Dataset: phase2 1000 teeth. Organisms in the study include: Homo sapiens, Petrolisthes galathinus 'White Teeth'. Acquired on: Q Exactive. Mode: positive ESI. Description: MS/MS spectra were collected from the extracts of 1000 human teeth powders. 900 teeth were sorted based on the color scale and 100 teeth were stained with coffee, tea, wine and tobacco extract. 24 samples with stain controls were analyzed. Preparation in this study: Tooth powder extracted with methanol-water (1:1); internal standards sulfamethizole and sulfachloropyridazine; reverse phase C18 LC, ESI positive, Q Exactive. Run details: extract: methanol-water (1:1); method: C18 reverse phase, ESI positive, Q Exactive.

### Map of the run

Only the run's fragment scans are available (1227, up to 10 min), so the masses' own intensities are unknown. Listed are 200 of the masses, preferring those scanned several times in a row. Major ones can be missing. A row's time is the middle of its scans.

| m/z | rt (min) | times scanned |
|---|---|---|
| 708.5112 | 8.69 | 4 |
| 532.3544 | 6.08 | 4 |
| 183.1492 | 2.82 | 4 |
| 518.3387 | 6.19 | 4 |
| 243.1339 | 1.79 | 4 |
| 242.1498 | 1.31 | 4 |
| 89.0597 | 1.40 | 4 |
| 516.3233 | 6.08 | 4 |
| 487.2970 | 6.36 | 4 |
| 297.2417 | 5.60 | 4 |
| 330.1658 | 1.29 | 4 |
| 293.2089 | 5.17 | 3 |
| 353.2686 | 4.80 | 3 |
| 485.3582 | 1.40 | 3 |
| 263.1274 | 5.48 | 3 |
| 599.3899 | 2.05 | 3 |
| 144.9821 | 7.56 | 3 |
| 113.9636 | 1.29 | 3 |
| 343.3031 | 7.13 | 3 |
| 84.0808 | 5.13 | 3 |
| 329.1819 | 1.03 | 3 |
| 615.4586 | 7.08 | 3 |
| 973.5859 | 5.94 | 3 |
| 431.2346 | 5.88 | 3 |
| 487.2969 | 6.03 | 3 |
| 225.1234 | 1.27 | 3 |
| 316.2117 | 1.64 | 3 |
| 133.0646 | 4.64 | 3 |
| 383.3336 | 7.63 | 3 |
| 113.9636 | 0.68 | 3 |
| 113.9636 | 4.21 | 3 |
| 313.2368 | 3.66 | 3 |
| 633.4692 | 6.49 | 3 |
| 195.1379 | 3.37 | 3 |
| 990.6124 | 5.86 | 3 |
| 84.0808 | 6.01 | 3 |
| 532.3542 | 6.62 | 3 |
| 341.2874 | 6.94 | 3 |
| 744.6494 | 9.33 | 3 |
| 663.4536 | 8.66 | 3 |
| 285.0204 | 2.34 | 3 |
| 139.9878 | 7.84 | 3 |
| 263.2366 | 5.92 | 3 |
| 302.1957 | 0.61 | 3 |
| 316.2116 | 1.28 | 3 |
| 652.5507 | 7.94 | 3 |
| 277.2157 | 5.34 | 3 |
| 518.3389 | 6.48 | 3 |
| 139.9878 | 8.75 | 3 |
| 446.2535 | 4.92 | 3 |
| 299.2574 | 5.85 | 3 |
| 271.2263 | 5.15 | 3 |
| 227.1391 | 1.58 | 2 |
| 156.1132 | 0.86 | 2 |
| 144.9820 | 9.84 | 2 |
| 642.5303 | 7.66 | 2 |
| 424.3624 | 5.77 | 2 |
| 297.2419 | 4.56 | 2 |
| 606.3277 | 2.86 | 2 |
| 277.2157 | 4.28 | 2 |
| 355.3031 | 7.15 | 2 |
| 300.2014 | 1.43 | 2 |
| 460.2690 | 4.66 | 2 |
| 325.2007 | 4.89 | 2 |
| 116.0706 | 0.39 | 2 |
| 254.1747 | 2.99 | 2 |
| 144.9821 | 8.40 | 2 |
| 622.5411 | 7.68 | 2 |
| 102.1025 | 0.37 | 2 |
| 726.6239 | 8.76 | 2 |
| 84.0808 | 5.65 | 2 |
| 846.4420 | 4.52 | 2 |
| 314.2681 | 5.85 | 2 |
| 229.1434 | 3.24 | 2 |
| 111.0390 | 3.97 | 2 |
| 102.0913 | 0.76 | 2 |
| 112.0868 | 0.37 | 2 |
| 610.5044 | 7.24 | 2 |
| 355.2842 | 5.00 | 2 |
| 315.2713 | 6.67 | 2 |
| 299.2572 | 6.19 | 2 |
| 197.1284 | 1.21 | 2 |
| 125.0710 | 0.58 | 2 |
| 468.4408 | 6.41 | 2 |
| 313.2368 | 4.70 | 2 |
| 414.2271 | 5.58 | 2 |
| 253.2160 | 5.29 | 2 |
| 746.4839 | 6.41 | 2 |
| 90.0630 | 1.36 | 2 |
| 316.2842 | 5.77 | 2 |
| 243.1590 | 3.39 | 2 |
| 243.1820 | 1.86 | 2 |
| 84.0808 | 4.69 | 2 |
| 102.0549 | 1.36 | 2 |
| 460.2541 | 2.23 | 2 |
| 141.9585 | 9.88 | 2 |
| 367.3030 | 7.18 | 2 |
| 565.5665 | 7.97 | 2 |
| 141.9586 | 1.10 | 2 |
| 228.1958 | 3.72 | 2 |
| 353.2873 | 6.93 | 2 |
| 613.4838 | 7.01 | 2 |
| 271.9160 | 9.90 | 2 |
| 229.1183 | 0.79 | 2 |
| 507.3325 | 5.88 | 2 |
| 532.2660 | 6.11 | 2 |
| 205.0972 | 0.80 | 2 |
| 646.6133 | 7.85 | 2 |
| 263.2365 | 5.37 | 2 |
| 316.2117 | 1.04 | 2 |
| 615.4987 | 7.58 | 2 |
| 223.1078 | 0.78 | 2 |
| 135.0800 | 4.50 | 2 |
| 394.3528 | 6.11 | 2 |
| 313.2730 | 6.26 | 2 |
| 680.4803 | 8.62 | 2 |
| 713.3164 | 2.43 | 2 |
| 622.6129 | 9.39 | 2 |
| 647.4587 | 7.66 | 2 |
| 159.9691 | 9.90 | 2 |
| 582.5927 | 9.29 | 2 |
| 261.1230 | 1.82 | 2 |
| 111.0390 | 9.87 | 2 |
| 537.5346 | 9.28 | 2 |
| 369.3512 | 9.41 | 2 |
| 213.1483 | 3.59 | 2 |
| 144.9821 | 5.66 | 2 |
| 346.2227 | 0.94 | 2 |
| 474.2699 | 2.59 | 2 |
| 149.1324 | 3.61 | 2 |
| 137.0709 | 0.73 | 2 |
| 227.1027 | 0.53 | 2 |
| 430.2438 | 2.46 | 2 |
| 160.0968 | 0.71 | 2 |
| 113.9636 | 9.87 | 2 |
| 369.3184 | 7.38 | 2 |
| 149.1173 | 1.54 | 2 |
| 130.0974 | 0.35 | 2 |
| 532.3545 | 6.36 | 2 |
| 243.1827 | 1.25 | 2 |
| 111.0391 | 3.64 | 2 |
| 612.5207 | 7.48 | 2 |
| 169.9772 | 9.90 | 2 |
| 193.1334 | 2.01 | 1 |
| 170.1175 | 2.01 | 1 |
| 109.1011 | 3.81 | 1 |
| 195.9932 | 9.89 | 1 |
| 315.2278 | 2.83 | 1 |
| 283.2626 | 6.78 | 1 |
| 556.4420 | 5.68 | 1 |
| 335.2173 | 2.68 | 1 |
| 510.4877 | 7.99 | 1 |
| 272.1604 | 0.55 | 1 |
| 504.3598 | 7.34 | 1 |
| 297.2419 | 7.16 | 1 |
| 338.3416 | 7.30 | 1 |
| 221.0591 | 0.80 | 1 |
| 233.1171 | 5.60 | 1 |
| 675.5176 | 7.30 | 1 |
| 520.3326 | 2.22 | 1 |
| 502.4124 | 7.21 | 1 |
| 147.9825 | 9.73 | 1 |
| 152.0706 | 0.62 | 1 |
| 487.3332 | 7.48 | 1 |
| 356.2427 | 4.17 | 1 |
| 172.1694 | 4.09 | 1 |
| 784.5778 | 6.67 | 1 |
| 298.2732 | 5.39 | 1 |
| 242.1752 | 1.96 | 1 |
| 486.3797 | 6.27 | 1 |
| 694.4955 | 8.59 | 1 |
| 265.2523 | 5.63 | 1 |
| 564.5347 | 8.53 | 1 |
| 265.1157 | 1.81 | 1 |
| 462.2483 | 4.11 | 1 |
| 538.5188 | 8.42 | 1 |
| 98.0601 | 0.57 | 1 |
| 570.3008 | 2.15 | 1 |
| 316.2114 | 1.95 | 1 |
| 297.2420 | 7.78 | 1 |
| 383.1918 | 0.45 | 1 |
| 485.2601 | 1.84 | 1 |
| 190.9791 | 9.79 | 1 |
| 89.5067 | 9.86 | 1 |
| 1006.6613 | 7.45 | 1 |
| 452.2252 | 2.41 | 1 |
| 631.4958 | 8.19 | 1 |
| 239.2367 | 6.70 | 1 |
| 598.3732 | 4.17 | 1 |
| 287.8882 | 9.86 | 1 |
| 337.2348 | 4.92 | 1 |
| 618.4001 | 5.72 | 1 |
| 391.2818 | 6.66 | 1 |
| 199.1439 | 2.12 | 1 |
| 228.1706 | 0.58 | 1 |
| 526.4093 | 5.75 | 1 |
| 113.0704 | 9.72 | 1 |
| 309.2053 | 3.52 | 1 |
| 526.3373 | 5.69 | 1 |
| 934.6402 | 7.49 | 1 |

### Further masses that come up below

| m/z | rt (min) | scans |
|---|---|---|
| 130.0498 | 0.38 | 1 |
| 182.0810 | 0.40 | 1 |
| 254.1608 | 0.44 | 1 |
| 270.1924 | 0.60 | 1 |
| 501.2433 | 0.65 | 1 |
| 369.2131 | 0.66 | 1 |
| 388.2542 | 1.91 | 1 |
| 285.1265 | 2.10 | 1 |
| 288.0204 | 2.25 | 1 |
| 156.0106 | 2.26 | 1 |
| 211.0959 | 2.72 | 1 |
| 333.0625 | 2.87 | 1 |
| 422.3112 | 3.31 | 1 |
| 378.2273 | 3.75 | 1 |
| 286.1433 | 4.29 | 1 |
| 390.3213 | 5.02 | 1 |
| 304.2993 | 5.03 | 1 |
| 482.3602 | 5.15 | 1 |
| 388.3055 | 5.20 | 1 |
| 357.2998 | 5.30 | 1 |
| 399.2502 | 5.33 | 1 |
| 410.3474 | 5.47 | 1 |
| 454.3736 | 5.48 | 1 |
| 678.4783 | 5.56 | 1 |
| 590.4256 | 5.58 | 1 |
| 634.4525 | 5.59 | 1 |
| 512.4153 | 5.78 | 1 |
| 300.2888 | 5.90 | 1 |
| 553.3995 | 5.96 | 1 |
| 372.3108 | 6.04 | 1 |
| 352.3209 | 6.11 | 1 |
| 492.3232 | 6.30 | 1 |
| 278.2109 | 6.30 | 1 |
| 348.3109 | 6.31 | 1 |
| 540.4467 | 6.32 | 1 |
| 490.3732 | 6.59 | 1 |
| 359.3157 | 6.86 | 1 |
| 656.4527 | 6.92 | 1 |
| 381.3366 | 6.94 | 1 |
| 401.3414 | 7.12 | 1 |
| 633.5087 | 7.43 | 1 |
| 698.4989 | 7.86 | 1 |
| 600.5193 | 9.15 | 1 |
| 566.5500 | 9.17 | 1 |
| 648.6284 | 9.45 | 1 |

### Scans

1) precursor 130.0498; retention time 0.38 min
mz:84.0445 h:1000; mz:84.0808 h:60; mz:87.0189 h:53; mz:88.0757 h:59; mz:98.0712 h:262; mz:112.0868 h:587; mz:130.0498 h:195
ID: Precursor loses CH2O2 to 84.0445. Likely Pyroglutamic acid, O=C1CCC(C(=O)O)N1 (C5H7NO3, [M+H]+). Estimated probability 0.76. Class: Carboxylic acids and derivatives.
Possible structures (probability):
  Pyroglutamic acid, O=C1CCC(C(=O)O)N1 as [M+H]+: 76%
  glutamic acid, NC(CCC(=O)O)C(=O)O as [M+H-H2O]+: 5%
  not listed: 19%

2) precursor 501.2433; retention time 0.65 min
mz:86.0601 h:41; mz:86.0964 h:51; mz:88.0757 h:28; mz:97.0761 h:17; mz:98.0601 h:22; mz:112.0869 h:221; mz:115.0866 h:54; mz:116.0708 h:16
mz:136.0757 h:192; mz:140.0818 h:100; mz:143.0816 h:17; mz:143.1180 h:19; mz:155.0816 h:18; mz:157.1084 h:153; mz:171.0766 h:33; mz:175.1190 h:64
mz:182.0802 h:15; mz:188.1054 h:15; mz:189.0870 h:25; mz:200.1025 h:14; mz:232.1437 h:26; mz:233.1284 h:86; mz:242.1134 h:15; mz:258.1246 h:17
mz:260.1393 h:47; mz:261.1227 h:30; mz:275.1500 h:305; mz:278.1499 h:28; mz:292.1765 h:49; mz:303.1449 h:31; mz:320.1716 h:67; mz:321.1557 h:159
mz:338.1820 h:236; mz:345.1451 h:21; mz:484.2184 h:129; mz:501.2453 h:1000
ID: Precursor loses NH3 to 484.2184. Assigned product ions: 484.2184 C24H30N5O6+, 338.1820 C15H24N5O4+, 321.1557 C15H21N4O4+, 157.1084 C6H13N4O+, 136.0757 C8H10NO+, 112.0869 C5H10N3+. [M+H]+ of C24H32N6O6; probably Arg-Tyr-Tyr, NC(N)=NCCCC(N)C(=O)NC(Cc1ccc(O)cc1)C(=O)NC(Cc1ccc(O)cc1)C(=O)O or a near isomer. Estimated probability 0.73. Class: Polypeptides.

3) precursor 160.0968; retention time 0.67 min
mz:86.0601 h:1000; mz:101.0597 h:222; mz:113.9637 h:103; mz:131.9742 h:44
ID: The precursor loses C3H6O2 (methyl acetate or propionic acid) to 86.0601. C7H13NO3, seen as [M+H]+. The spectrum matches C2:0 N-Acyl 5-aminovaleric acid, CC(=O)NCCCCC(=O)O (MSI level 2). Stereochemistry is not determined. Compound class: Lipids and lipid-like molecules / Fatty Acyls.

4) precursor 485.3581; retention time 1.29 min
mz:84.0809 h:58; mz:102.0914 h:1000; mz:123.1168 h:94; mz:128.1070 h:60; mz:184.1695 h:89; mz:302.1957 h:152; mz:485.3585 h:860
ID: Assigned ions: 302.1957 C15H28NO5+, 184.1695 C11H22NO+, 123.1168 C9H15+, 102.0914 C5H12NO+. Likely CC1(C)CC(OC(=O)CCC(=O)OC2CC(C)(C)N(CCO)C(C)(C)C2)CC(C)(C)N1CCO (C26H48N2O6, [M+H]+). Estimated probability 0.72. Class: Piperidines.
Possible structures for C26H48N2O6 [M+H]+ (probability):
  CC1(C)CC(OC(=O)CCC(=O)OC2CC(C)(C)N(CCO)C(C)(C)C2)CC(C)(C)N1CCO: 72%
  CCON1C(C)(C)CC(OC(=O)CCC(=O)OC2CC(C)(C)N(OCC)C(C)(C)C2)CC1(C)C: 4%
  not listed: 24%

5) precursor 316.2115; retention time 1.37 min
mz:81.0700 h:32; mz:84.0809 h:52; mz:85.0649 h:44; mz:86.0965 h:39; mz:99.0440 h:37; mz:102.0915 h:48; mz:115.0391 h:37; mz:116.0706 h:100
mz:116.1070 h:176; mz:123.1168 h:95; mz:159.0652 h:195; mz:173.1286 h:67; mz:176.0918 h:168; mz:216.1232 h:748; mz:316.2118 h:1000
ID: Assigned ions: 216.1232 C10H18NO4+, 176.0918 C7H14NO4+, 159.0652 C7H11O4+, 123.1168 C9H15+, 116.1070 C6H14NO+, 116.0706 C5H10NO2+. Tentatively COC(=O)CCC(=O)OCCN1C(C)(C)CC(O)CC1(C)C (C16H29NO5, [M+H]+). Estimated probability 0.67.
Possible structures for C16H29NO5 [M+H]+ (probability):
  COC(=O)CCC(=O)OCCN1C(C)(C)CC(O)CC1(C)C: 67%
  C=C(CC(=O)OC)OOCCN1C(C)(C)CC(O)CC1(C)C: 7%
  COC(=O)CCC(=O)OCCN1C(C)(C)CCC(O)C1(C)C: 3%
  not listed: 23%

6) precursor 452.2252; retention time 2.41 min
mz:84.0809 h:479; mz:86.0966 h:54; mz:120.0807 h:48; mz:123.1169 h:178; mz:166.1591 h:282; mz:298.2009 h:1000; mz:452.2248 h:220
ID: Assigned ions: 298.2009 C16H28NO4+, 166.1591 C11H20N+, 123.1169 C9H15+, 120.0807 C8H10N+, 86.0966 C5H12N+, 84.0809 C5H10N+. Tentatively COC(=O)CCC(=O)OCCN1C(C)(C)CC(OC(=O)CCC(=O)OC)CC1(C)C (C21H35NO8, [M+Na]+). Estimated probability 0.52.
Possible structures for C21H35NO8 [M+Na]+ (probability):
  COC(=O)CCC(=O)OCCN1C(C)(C)CC(OC(=O)CCC(=O)OC)CC1(C)C: 52%
  not listed: 48%

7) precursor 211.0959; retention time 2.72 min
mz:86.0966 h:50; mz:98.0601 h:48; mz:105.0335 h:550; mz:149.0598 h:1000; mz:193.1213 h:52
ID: Assigned product ions: 149.0598 C9H9O2+, 105.0335 C7H5O+. Tentatively 2-(2-Hydroxyethoxy)ethyl benzoate, O=C(OCCOCCO)c1ccccc1 (C11H14O4, [M+H]+). Estimated probability 0.54. Class: Benzene and substituted derivatives.
Possible structures for C11H14O4 [M+H]+ (probability):
  2-(2-Hydroxyethoxy)ethyl benzoate, O=C(OCCOCCO)c1ccccc1: 54%
  not listed: 46%

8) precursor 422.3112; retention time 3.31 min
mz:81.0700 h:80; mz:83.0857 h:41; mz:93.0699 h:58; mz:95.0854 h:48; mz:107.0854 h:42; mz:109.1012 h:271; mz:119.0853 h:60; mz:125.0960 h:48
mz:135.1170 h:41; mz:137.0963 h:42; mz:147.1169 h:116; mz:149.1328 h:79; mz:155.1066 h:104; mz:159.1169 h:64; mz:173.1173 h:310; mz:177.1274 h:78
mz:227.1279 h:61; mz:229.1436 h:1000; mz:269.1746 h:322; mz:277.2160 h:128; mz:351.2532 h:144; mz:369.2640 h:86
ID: Assigned product ions: 229.1436 C12H21O4+, 173.1173 C9H17O3+. A weak lead: MG 18:1;O3, C21H40O7, [M+NH4]+. Estimated probability 0.57.

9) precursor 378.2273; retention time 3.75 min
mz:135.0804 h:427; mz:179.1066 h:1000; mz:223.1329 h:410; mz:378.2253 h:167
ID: Fragment formulas: 223.1329 C13H19O3+, 179.1066 C11H15O2+, 135.0804 C9H11O+. Likely CC(C)(c1ccc(OCCO)cc1)c1ccc(OCCOCCO)cc1 (C21H28O5, [M+NH4]+). Estimated probability 0.81. Class: Benzene and substituted derivatives.
Possible structures for C21H28O5 [M+NH4]+ (probability):
  CC(C)(c1ccc(OCCO)cc1)c1ccc(OCCOCCO)cc1: 81%
  not listed: 19%

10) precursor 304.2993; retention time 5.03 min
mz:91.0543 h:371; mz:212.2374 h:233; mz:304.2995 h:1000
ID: Benzododecinium, CCCCCCCCCCCC[N+](C)(C)Cc1ccccc1 or a close isomer (C21H38N, [M]+). Estimated probability 0.97.

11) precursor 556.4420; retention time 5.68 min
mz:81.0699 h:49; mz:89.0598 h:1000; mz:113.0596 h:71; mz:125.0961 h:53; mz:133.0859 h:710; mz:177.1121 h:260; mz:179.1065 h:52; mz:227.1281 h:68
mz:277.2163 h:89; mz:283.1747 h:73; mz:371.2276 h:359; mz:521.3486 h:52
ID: [M+NH4]+ of C28H58O9; probably Octaethylene glycol monododecyl ether, CCCCCCCCCCCCOCCOCCOCCOCCOCCOCCOCCOCCO or a near isomer. Estimated probability 0.73. Class: Organooxygen compounds.

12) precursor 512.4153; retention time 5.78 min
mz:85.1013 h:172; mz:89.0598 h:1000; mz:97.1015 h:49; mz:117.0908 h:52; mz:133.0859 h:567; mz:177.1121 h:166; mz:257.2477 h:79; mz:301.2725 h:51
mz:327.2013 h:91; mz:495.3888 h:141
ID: Precursor loses NH3 to 495.3888. Fragment formulas: 133.0859 C6H13O3+, 89.0598 C4H9O2+, 85.1013 C6H13+. [M+NH4]+ of C26H54O8; probably Dodecylheptaglycol, CCCCCCCCCCCCOCCOCCOCCOCCOCCOCCOCCO or a near isomer. Estimated probability 0.70. Class: Organooxygen compounds.

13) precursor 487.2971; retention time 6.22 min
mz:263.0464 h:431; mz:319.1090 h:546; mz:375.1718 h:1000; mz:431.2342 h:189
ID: Precursor loses C4H8 to 431.2342. Fragment formulas: 375.1718 C21H28O4P+, 319.1090 C17H20O4P+, 263.0464 C13H12O4P+. Tentatively CC(C)(C)c1cc2c(c(C(C)(C)C)c1)OP(=O)(O)Oc1c(cc(C(C)(C)C)cc1C(C)(C)C)C2 (C29H43O4P, [M+H]+). Estimated probability 0.54. Class: Organic phosphoric acids and derivatives.
Possible structures for C29H43O4P [M+H]+ (probability):
  CC(C)(C)c1cc2c(c(C(C)(C)C)c1)OP(=O)(O)Oc1c(cc(C(C)(C)C)cc1C(C)(C)C)C2: 54%
  CC(C)(C)c1ccc2c(C(C)(C)C)c1Cc1c(C(C)(C)C)ccc(c1C(C)(C)C)OP(=O)(O)O2: 4%
  COP1(=O)Oc2c(cc(C(C)(C)C)cc2C(C)(C)C)-c2cc(C(C)(C)C)cc(C(C)(C)C)c2O1: 4%
  CC(C)(C)c1cc2c(c(C(C)(C)C)c1)Cc1c(cc(C(C)(C)C)cc1C(C)(C)C)OP(=O)(O)O2: 4%
  not listed: 34%

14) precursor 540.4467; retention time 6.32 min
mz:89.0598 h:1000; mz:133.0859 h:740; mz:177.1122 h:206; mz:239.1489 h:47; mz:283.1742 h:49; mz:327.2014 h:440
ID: Fragments: 327.2014 C14H31O8+, 283.1742 C12H27O7+. [M+NH4]+ of C28H58O8; a weak lead is CCCCCCCCCCCCCCOCCOCCOCCOCCOCCOCCOCCO or something close to it. Estimated probability 0.60. Class: Organooxygen compounds.

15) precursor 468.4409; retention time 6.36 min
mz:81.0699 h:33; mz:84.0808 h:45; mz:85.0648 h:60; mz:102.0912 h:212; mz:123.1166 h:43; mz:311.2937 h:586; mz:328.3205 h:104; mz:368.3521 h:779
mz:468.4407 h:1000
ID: Fragments: 368.3521 C23H46NO2+, 311.2937 C20H39O2+. [M+H]+ of C29H57NO3; probably CCCCCCCCCCCCCCCCCC(=O)OCCN1C(C)(C)CC(O)CC1(C)C or a near isomer. Estimated probability 0.71. Class: Fatty Acyls.

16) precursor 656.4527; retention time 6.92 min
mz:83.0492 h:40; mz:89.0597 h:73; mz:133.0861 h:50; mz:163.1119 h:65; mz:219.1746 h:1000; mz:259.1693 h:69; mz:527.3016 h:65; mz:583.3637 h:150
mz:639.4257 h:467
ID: Precursor loses NH3 to 639.4257. Fragments: 639.4257 C39H59O7+, 219.1746 C15H23O+. Tentatively CC(C)(C)c1cc(CCC(=O)OCC2(COC(=O)CCc3cc(C(C)(C)C)c(O)c(C(C)(C)C)c3)COC2)cc(C(C)(C)C)c1O (C39H58O7, [M+NH4]+). Estimated probability 0.61.
Possible structures for C39H58O7 [M+NH4]+ (probability):
  CC(C)(C)c1cc(CCC(=O)OCC2(COC(=O)CCc3cc(C(C)(C)C)c(O)c(C(C)(C)C)c3)COC2)cc(C(C)(C)C)c1O: 61%
  not listed: 39%

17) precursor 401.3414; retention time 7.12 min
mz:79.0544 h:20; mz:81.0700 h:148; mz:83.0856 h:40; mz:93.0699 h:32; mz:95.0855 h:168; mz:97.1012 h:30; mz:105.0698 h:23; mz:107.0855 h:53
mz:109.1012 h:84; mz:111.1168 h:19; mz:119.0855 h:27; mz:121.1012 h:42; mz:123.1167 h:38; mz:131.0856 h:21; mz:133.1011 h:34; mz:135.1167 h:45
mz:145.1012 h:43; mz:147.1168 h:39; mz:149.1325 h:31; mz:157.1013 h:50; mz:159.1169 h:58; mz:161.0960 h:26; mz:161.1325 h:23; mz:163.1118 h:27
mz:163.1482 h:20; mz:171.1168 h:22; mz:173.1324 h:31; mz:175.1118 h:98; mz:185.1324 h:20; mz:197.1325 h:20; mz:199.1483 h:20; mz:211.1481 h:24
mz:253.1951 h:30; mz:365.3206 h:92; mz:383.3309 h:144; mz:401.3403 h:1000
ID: Losses: H2O (water) to 383.3309. [M+H]+ of 7-Oxocholesterol (C27H44O2); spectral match. CC12CCC3C(C(=O)C=C4CC(O)CCC43C)C1CCC2C(C)CCCC(C)C Could also be Calcidiol (C=C1CCC(O)CC1=CC=C1CCCC2(C)C1CCC2C(C)CCCC(C)(C)O).

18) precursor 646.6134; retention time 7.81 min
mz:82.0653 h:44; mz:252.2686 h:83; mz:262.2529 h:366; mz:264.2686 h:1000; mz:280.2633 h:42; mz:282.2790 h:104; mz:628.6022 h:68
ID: Peaks explained: 628.6022 C42H78NO2+, 282.2790 C18H36NO+, 264.2686 C18H34N+, 262.2529 C18H32N+, 252.2686 C17H34N+, 82.0653 C5H8N+. [M+H]+ of Cer 42:3;O2, C42H79NO3 (rule-based lipid annotation).

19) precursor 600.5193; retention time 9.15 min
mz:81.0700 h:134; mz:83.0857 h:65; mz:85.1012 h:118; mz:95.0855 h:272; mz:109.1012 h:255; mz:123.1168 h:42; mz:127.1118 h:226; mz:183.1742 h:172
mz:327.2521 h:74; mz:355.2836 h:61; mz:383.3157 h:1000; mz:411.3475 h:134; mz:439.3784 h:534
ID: Fragment formulas: 439.3784 C27H51O4+, 383.3157 C23H43O4+. Level 3: TG 32:0 | C35H66O6 | [M+NH4]+. Sum composition; the individual chains are not resolved.

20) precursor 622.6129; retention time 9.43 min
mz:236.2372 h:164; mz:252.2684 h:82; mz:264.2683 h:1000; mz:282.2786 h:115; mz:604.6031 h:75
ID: Fragments: 264.2683 C18H34N+, 236.2372 C16H30N+. Fragments are those of a ceramide. Mass fits Cer 18:1;O2/22:0, C40H79NO3, as [M+H]+.

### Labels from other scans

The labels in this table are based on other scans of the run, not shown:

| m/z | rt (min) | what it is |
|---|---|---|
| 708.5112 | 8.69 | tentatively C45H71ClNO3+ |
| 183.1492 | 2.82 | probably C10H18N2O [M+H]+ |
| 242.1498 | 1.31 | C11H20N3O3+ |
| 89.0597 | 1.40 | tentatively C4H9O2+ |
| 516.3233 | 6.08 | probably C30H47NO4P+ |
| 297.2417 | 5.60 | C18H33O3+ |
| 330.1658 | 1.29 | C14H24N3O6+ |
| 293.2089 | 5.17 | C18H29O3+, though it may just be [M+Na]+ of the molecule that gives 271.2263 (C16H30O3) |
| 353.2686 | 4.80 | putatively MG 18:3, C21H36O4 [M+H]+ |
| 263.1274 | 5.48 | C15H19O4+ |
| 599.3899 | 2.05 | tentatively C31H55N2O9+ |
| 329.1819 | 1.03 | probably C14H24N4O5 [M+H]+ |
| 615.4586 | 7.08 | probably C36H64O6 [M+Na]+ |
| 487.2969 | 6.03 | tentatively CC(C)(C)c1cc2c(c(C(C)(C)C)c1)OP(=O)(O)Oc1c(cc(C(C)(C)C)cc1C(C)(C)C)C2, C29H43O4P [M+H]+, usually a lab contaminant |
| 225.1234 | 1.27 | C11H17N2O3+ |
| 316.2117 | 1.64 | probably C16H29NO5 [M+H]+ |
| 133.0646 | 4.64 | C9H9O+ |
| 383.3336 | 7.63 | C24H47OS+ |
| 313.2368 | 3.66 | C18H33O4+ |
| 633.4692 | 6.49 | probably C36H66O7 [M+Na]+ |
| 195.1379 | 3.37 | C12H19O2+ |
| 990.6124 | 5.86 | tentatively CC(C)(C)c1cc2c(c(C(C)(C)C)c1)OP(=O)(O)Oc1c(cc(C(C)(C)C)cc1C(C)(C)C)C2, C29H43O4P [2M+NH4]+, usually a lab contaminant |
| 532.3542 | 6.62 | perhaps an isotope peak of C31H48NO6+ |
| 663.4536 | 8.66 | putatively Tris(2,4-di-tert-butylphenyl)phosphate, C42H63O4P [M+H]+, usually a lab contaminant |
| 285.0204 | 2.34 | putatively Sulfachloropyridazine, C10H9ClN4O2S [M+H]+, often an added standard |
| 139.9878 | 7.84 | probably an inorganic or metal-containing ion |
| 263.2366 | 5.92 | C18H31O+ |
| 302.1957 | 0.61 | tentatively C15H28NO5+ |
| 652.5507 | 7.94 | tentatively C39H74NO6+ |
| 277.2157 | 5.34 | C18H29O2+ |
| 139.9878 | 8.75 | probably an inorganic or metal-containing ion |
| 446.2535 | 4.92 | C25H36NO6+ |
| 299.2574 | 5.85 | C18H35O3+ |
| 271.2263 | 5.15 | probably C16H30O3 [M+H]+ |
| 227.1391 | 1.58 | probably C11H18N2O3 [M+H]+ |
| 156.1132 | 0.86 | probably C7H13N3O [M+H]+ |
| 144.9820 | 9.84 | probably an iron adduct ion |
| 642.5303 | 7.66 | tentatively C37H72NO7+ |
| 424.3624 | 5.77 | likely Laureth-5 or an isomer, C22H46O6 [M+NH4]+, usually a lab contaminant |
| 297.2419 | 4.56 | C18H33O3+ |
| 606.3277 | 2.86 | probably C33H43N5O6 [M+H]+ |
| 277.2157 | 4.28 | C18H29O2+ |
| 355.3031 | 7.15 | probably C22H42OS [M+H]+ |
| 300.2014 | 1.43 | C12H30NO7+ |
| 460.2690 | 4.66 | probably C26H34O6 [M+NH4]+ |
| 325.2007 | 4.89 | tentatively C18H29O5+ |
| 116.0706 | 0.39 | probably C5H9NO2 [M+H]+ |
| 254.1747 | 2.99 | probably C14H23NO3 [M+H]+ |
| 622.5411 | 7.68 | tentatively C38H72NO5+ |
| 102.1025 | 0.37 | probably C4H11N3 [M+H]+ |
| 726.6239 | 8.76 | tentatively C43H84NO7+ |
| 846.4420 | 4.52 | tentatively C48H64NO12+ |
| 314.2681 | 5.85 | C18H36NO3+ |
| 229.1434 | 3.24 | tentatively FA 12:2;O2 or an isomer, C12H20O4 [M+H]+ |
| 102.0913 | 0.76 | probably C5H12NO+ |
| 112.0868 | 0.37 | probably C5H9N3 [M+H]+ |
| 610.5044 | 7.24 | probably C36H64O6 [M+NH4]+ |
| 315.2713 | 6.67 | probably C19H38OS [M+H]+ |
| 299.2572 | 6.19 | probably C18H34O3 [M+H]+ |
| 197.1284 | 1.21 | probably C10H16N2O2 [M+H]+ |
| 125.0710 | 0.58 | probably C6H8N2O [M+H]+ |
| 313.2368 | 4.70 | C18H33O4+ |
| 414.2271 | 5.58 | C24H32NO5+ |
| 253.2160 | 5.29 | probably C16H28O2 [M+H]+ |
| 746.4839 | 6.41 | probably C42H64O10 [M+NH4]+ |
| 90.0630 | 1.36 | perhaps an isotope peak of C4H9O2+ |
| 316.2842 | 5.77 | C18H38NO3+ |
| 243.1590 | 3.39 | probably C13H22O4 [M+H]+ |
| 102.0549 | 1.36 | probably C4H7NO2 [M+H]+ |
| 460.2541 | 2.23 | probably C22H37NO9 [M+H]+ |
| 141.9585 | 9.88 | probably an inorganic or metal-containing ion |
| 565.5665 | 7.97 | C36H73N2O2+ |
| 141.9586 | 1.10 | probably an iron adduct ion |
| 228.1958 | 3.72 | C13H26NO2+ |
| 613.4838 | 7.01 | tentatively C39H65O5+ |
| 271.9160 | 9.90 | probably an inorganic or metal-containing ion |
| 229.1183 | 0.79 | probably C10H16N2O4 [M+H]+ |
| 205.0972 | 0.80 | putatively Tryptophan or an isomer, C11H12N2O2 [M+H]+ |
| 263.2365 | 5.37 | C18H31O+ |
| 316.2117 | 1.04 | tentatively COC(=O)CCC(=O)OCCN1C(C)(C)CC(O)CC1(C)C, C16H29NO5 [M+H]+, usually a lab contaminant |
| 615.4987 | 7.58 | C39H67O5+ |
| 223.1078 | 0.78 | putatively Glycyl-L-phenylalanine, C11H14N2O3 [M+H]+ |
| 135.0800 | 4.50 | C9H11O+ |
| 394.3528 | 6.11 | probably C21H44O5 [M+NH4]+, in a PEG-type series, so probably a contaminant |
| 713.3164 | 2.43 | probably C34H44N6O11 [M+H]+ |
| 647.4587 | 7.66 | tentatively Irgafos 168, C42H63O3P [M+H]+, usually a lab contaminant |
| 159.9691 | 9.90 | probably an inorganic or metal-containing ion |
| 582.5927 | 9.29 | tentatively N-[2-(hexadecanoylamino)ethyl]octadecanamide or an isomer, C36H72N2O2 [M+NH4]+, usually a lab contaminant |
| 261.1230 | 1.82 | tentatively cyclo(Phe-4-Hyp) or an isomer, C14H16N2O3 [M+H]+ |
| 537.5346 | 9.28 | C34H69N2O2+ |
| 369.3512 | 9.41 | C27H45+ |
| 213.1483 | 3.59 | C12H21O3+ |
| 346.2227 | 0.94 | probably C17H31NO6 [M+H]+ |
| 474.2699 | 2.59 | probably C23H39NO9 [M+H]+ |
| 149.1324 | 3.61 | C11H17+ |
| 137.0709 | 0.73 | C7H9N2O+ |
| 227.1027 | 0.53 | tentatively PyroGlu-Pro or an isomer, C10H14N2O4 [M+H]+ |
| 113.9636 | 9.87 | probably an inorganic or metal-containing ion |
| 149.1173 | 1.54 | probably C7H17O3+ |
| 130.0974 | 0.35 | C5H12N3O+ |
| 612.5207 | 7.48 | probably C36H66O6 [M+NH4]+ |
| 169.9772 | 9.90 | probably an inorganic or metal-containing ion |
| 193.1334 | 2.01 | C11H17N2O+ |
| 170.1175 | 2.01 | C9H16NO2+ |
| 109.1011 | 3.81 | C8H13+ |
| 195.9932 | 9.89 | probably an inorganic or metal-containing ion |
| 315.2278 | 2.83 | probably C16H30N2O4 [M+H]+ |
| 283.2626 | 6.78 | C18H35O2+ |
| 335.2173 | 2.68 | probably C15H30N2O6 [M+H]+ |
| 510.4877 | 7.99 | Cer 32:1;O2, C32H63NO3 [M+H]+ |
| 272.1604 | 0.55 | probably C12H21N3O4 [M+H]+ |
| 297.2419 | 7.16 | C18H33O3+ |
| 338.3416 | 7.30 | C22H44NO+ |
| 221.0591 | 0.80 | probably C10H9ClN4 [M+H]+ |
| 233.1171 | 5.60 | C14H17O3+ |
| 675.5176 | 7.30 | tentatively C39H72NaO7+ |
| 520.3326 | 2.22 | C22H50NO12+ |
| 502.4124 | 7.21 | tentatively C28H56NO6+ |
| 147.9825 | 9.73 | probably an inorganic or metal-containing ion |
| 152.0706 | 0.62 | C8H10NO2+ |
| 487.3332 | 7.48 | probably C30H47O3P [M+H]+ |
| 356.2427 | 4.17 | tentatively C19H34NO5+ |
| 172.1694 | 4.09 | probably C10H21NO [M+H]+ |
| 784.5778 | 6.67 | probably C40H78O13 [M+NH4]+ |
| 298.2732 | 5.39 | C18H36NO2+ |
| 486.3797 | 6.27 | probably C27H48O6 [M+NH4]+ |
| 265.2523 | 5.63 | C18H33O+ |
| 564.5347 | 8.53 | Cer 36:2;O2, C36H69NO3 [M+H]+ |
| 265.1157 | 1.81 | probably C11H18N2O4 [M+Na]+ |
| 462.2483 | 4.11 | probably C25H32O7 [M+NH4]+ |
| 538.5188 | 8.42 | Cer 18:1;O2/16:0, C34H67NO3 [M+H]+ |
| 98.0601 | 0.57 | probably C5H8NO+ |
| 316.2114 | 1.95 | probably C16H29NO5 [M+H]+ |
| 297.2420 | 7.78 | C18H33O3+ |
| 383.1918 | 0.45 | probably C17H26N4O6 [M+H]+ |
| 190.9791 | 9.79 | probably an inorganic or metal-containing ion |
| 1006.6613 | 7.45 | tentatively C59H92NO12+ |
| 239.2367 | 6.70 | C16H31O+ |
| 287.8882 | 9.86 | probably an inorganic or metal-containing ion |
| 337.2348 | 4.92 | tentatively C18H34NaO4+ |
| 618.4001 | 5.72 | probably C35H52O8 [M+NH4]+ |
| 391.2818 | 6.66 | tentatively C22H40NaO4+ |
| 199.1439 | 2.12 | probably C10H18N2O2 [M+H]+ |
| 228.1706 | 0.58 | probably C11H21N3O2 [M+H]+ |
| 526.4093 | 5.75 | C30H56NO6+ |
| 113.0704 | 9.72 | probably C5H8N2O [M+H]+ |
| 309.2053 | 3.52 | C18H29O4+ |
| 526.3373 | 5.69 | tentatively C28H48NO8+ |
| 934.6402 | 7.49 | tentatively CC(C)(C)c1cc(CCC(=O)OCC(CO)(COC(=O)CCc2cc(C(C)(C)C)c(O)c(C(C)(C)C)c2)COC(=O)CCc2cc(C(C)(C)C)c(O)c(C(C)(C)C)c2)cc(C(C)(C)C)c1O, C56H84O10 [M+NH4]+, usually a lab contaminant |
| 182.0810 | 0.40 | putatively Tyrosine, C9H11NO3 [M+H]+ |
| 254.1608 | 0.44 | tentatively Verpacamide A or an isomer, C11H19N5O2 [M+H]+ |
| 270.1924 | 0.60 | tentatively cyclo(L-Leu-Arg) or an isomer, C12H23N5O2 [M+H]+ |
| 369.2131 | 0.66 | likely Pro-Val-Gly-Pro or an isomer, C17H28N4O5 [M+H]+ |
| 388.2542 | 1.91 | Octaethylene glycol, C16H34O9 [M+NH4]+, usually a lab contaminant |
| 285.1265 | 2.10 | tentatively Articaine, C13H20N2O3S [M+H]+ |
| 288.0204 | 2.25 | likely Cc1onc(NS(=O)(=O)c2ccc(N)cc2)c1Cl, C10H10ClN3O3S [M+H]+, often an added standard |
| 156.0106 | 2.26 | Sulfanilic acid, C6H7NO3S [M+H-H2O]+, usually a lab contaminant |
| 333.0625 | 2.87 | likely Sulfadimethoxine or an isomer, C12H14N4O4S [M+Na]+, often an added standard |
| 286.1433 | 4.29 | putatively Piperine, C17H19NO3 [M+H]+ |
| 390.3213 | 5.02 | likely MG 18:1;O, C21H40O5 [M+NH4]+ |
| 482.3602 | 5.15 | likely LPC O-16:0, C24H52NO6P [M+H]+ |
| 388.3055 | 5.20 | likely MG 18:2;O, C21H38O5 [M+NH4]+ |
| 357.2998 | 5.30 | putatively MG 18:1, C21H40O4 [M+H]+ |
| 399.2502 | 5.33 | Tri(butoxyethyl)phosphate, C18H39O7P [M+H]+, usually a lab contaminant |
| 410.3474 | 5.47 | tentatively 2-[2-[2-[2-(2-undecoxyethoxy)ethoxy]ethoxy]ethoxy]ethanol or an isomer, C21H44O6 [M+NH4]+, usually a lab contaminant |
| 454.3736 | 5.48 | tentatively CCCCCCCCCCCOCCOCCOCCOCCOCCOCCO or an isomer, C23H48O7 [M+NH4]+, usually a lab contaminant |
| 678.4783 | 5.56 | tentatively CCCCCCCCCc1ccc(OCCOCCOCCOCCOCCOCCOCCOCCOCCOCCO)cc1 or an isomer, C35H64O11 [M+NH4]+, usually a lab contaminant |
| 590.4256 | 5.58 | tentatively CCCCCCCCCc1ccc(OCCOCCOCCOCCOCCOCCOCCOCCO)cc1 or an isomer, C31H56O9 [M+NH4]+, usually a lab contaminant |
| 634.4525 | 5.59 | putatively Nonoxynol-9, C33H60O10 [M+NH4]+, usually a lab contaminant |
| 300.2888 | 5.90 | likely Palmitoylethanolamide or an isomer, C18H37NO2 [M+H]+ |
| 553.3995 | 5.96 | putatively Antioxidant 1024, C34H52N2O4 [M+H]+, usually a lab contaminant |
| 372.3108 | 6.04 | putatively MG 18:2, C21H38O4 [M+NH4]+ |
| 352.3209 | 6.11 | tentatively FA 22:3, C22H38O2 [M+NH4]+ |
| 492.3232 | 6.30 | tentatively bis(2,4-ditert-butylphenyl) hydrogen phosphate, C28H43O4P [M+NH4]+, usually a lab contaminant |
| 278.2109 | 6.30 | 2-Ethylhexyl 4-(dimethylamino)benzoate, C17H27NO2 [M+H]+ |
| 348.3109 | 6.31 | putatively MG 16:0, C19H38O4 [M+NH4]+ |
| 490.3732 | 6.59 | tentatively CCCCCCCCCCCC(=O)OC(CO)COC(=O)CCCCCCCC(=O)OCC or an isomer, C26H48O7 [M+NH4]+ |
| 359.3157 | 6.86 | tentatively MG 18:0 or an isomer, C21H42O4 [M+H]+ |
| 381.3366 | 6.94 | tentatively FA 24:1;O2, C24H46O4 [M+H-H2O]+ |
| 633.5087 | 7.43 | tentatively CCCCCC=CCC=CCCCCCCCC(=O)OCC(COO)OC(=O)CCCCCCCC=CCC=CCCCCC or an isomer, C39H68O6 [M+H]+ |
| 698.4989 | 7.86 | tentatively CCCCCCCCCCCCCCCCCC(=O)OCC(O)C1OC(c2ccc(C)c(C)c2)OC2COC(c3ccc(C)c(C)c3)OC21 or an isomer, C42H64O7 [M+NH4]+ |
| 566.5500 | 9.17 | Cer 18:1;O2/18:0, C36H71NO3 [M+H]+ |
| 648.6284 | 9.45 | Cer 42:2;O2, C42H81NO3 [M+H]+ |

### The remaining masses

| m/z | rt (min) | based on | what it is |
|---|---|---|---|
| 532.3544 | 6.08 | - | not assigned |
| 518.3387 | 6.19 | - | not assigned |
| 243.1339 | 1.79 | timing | probably [M+H]+ of the molecule that gives 265.1157 (C11H18N2O4) |
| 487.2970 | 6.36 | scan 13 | tentatively CC(C)(C)c1cc2c(c(C(C)(C)C)c1)OP(=O)(O)Oc1c(cc(C(C)(C)C)cc1C(C)(C)C)C2, C29H43O4P [M+H]+, usually a lab contaminant |
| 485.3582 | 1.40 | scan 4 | likely CC1(C)CC(OC(=O)CCC(=O)OC2CC(C)(C)N(CCO)C(C)(C)C2)CC(C)(C)N1CCO, C26H48N2O6 [M+H]+, usually a lab contaminant |
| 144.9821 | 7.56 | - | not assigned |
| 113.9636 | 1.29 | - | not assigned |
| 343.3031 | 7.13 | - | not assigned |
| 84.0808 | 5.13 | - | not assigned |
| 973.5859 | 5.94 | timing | probably [2M+H]+ of the molecule that gives 990.6124 (C29H43O4P), usually a lab contaminant |
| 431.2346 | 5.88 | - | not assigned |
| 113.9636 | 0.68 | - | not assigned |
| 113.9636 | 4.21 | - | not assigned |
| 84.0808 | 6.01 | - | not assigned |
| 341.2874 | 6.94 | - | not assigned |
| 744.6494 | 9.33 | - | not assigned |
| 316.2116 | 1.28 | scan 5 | tentatively COC(=O)CCC(=O)OCCN1C(C)(C)CC(O)CC1(C)C, C16H29NO5 [M+H]+, usually a lab contaminant |
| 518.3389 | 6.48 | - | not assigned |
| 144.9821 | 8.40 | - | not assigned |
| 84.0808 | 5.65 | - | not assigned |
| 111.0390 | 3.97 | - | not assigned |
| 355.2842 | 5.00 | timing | probably [M+H-H2O]+ of the molecule that gives 390.3213 (likely MG 18:1;O) |
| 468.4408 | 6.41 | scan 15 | likely CCCCCCCCCCCCCCCCCC(=O)OCCN1C(C)(C)CC(O)CC1(C)C or an isomer, C29H57NO3 [M+H]+, usually a lab contaminant |
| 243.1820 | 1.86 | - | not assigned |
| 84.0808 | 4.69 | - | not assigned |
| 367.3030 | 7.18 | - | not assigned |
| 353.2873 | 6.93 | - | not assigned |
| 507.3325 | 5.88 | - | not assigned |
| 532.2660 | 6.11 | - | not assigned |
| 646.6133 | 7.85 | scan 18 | Cer 42:3;O2, C42H79NO3 [M+H]+ |
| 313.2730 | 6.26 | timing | probably [M+H-H2O]+ of the molecule that gives 348.3109 (putatively MG 16:0) |
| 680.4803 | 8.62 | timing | probably [M+NH4]+ of the molecule that gives 663.4536 (putatively Tris(2,4-di-tert-butylphenyl)phosphate), usually a lab contaminant |
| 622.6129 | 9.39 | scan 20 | Cer 18:1;O2/22:0, C40H79NO3 [M+H]+ |
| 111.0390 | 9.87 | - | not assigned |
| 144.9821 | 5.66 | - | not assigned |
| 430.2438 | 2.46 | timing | probably [M+H]+ of the molecule that gives 452.2252 (C21H35NO8), usually a lab contaminant |
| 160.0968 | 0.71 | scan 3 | putatively C2:0 N-Acyl 5-aminovaleric acid, C7H13NO3 [M+H]+ |
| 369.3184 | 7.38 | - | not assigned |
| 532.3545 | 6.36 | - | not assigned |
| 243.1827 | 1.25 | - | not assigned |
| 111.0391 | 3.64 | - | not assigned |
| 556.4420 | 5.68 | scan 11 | likely Octaethylene glycol monododecyl ether or an isomer, C28H58O9 [M+NH4]+, usually a lab contaminant |
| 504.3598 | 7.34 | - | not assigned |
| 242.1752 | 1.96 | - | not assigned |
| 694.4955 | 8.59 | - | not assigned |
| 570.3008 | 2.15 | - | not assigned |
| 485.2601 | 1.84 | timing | probably [2M+H]+ of the molecule that gives 265.1157 (C11H18N2O4) |
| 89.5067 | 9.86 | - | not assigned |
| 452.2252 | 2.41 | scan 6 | tentatively COC(=O)CCC(=O)OCCN1C(C)(C)CC(OC(=O)CCC(=O)OC)CC1(C)C, C21H35NO8 [M+Na]+, usually a lab contaminant |
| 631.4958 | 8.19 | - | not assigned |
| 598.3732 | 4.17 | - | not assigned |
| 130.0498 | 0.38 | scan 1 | likely Pyroglutamic acid, C5H7NO3 [M+H]+ |
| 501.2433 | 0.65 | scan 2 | likely Arg-Tyr-Tyr or an isomer, C24H32N6O6 [M+H]+ |
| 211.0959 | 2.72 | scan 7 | tentatively 2-(2-Hydroxyethoxy)ethyl benzoate, C11H14O4 [M+H]+, usually a lab contaminant |
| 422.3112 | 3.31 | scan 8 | tentatively MG 18:1;O3, C21H40O7 [M+NH4]+ |
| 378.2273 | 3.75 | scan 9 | likely CC(C)(c1ccc(OCCO)cc1)c1ccc(OCCOCCO)cc1, C21H28O5 [M+NH4]+, usually a lab contaminant |
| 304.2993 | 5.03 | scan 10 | Benzododecinium or an isomer, C21H38N [M]+, usually a lab contaminant |
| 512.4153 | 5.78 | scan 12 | likely Dodecylheptaglycol or an isomer, C26H54O8 [M+NH4]+, usually a lab contaminant |
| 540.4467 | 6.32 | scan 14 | tentatively CCCCCCCCCCCCCCOCCOCCOCCOCCOCCOCCOCCO or an isomer, C28H58O8 [M+NH4]+, usually a lab contaminant |
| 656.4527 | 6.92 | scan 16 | tentatively CC(C)(C)c1cc(CCC(=O)OCC2(COC(=O)CCc3cc(C(C)(C)C)c(O)c(C(C)(C)C)c3)COC2)cc(C(C)(C)C)c1O, C39H58O7 [M+NH4]+, usually a lab contaminant |
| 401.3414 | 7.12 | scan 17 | putatively 7-Oxocholesterol or an isomer, C27H44O2 [M+H]+ |
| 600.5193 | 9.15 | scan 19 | TG 32:0, C35H66O6 [M+NH4]+ |

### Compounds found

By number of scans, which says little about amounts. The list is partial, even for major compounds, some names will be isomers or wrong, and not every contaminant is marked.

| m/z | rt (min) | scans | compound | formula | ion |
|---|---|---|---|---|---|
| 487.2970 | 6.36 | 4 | tentatively CC(C)(C)c1cc2c(c(C(C)(C)C)c1)OP(=O)(O)Oc1c(cc(C(C)(C)C)cc1C(C)(C)C)C2, usually a lab contaminant | C29H43O4P | [M+H]+ |
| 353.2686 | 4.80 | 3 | putatively MG 18:3 | C21H36O4 | [M+H]+ |
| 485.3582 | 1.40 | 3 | likely CC1(C)CC(OC(=O)CCC(=O)OC2CC(C)(C)N(CCO)C(C)(C)C2)CC(C)(C)N1CCO, usually a lab contaminant | C26H48N2O6 | [M+H]+ |
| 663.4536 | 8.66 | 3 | putatively Tris(2,4-di-tert-butylphenyl)phosphate, usually a lab contaminant | C42H63O4P | [M+H]+ |
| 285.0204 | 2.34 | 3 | putatively Sulfachloropyridazine, often an added standard | C10H9ClN4O2S | [M+H]+ |
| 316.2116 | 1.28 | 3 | tentatively COC(=O)CCC(=O)OCCN1C(C)(C)CC(O)CC1(C)C, usually a lab contaminant | C16H29NO5 | [M+H]+ |
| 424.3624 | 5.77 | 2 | likely Laureth-5 or an isomer, usually a lab contaminant | C22H46O6 | [M+NH4]+ |
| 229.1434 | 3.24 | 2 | tentatively FA 12:2;O2 or an isomer | C12H20O4 | [M+H]+ |
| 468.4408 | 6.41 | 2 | likely CCCCCCCCCCCCCCCCCC(=O)OCCN1C(C)(C)CC(O)CC1(C)C or an isomer, usually a lab contaminant | C29H57NO3 | [M+H]+ |
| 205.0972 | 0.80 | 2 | putatively Tryptophan or an isomer | C11H12N2O2 | [M+H]+ |
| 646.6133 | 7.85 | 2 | Cer 42:3;O2 | C42H79NO3 | [M+H]+ |
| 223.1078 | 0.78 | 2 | putatively Glycyl-L-phenylalanine | C11H14N2O3 | [M+H]+ |
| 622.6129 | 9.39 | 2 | Cer 18:1;O2/22:0 | C40H79NO3 | [M+H]+ |
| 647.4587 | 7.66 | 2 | tentatively Irgafos 168, usually a lab contaminant | C42H63O3P | [M+H]+ |
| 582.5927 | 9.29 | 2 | tentatively N-[2-(hexadecanoylamino)ethyl]octadecanamide or an isomer, usually a lab contaminant | C36H72N2O2 | [M+NH4]+ |
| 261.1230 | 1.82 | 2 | tentatively cyclo(Phe-4-Hyp) or an isomer | C14H16N2O3 | [M+H]+ |
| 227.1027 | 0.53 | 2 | tentatively PyroGlu-Pro or an isomer | C10H14N2O4 | [M+H]+ |
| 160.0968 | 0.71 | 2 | putatively C2:0 N-Acyl 5-aminovaleric acid | C7H13NO3 | [M+H]+ |
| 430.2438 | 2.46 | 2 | tentatively COC(=O)CCC(=O)OCCN1C(C)(C)CC(OC(=O)CCC(=O)OC)CC1(C)C, usually a lab contaminant | C21H35NO8 | probably [M+H]+ |
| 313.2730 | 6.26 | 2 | putatively MG 16:0 | C19H38O4 | probably [M+H-H2O]+ |
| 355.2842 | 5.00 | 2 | likely MG 18:1;O | C21H40O5 | probably [M+H-H2O]+ |
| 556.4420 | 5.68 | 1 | likely Octaethylene glycol monododecyl ether or an isomer, usually a lab contaminant | C28H58O9 | [M+NH4]+ |
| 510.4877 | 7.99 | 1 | Cer 32:1;O2 | C32H63NO3 | [M+H]+ |
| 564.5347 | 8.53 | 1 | Cer 36:2;O2 | C36H69NO3 | [M+H]+ |
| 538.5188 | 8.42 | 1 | Cer 18:1;O2/16:0 | C34H67NO3 | [M+H]+ |
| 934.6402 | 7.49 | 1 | tentatively CC(C)(C)c1cc(CCC(=O)OCC(CO)(COC(=O)CCc2cc(C(C)(C)C)c(O)c(C(C)(C)C)c2)COC(=O)CCc2cc(C(C)(C)C)c(O)c(C(C)(C)C)c2)cc(C(C)(C)C)c1O, usually a lab contaminant | C56H84O10 | [M+NH4]+ |
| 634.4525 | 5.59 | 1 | putatively Nonoxynol-9, usually a lab contaminant | C33H60O10 | [M+NH4]+ |
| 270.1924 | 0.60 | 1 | tentatively cyclo(L-Leu-Arg) or an isomer | C12H23N5O2 | [M+H]+ |
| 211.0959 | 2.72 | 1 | tentatively 2-(2-Hydroxyethoxy)ethyl benzoate, usually a lab contaminant | C11H14O4 | [M+H]+ |
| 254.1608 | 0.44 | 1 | tentatively Verpacamide A or an isomer | C11H19N5O2 | [M+H]+ |
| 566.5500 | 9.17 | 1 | Cer 18:1;O2/18:0 | C36H71NO3 | [M+H]+ |
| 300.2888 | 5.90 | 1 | likely Palmitoylethanolamide or an isomer | C18H37NO2 | [M+H]+ |
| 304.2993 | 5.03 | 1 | Benzododecinium or an isomer, usually a lab contaminant | C21H38N | [M]+ |
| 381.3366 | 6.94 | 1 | tentatively FA 24:1;O2 | C24H46O4 | [M+H-H2O]+ |
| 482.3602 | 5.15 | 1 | likely LPC O-16:0 | C24H52NO6P | [M+H]+ |
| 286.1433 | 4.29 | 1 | putatively Piperine | C17H19NO3 | [M+H]+ |
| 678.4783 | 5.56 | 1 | tentatively CCCCCCCCCc1ccc(OCCOCCOCCOCCOCCOCCOCCOCCOCCOCCO)cc1 or an isomer, usually a lab contaminant | C35H64O11 | [M+NH4]+ |
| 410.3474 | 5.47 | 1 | tentatively 2-[2-[2-[2-(2-undecoxyethoxy)ethoxy]ethoxy]ethoxy]ethanol or an isomer, usually a lab contaminant | C21H44O6 | [M+NH4]+ |
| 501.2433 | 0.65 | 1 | likely Arg-Tyr-Tyr or an isomer | C24H32N6O6 | [M+H]+ |
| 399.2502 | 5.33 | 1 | Tri(butoxyethyl)phosphate, usually a lab contaminant | C18H39O7P | [M+H]+ |
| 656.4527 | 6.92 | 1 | tentatively CC(C)(C)c1cc(CCC(=O)OCC2(COC(=O)CCc3cc(C(C)(C)C)c(O)c(C(C)(C)C)c3)COC2)cc(C(C)(C)C)c1O, usually a lab contaminant | C39H58O7 | [M+NH4]+ |
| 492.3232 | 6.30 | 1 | tentatively bis(2,4-ditert-butylphenyl) hydrogen phosphate, usually a lab contaminant | C28H43O4P | [M+NH4]+ |
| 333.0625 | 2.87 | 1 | likely Sulfadimethoxine or an isomer, often an added standard | C12H14N4O4S | [M+Na]+ |
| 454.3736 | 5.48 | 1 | tentatively CCCCCCCCCCCOCCOCCOCCOCCOCCOCCO or an isomer, usually a lab contaminant | C23H48O7 | [M+NH4]+ |
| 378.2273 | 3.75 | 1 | likely CC(C)(c1ccc(OCCO)cc1)c1ccc(OCCOCCO)cc1, usually a lab contaminant | C21H28O5 | [M+NH4]+ |
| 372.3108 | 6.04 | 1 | putatively MG 18:2 | C21H38O4 | [M+NH4]+ |
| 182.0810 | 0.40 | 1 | putatively Tyrosine | C9H11NO3 | [M+H]+ |
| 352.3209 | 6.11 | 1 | tentatively FA 22:3 | C22H38O2 | [M+NH4]+ |
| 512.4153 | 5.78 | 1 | likely Dodecylheptaglycol or an isomer, usually a lab contaminant | C26H54O8 | [M+NH4]+ |
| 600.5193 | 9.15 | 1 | TG 32:0 | C35H66O6 | [M+NH4]+ |
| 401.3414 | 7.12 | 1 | putatively 7-Oxocholesterol or an isomer | C27H44O2 | [M+H]+ |
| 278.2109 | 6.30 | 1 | 2-Ethylhexyl 4-(dimethylamino)benzoate | C17H27NO2 | [M+H]+ |
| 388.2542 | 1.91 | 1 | Octaethylene glycol, usually a lab contaminant | C16H34O9 | [M+NH4]+ |
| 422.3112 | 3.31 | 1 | tentatively MG 18:1;O3 | C21H40O7 | [M+NH4]+ |
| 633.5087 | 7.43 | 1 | tentatively CCCCCC=CCC=CCCCCCCCC(=O)OCC(COO)OC(=O)CCCCCCCC=CCC=CCCCCC or an isomer | C39H68O6 | [M+H]+ |
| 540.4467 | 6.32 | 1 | tentatively CCCCCCCCCCCCCCOCCOCCOCCOCCOCCOCCOCCO or an isomer, usually a lab contaminant | C28H58O8 | [M+NH4]+ |
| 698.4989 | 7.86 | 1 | tentatively CCCCCCCCCCCCCCCCCC(=O)OCC(O)C1OC(c2ccc(C)c(C)c2)OC2COC(c3ccc(C)c(C)c3)OC21 or an isomer | C42H64O7 | [M+NH4]+ |
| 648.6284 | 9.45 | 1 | Cer 42:2;O2 | C42H81NO3 | [M+H]+ |
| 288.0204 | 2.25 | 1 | likely Cc1onc(NS(=O)(=O)c2ccc(N)cc2)c1Cl, often an added standard | C10H10ClN3O3S | [M+H]+ |
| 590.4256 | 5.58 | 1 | tentatively CCCCCCCCCc1ccc(OCCOCCOCCOCCOCCOCCOCCOCCO)cc1 or an isomer, usually a lab contaminant | C31H56O9 | [M+NH4]+ |
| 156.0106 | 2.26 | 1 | Sulfanilic acid, usually a lab contaminant | C6H7NO3S | [M+H-H2O]+ |
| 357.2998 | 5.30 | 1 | putatively MG 18:1 | C21H40O4 | [M+H]+ |
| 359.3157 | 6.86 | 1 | tentatively MG 18:0 or an isomer | C21H42O4 | [M+H]+ |
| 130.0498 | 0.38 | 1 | likely Pyroglutamic acid | C5H7NO3 | [M+H]+ |
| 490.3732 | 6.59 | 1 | tentatively CCCCCCCCCCCC(=O)OC(CO)COC(=O)CCCCCCCC(=O)OCC or an isomer | C26H48O7 | [M+NH4]+ |
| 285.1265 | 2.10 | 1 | tentatively Articaine | C13H20N2O3S | [M+H]+ |
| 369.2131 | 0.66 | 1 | likely Pro-Val-Gly-Pro or an isomer | C17H28N4O5 | [M+H]+ |
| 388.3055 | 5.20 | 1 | likely MG 18:2;O | C21H38O5 | [M+NH4]+ |
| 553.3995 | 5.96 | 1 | putatively Antioxidant 1024, usually a lab contaminant | C34H52N2O4 | [M+H]+ |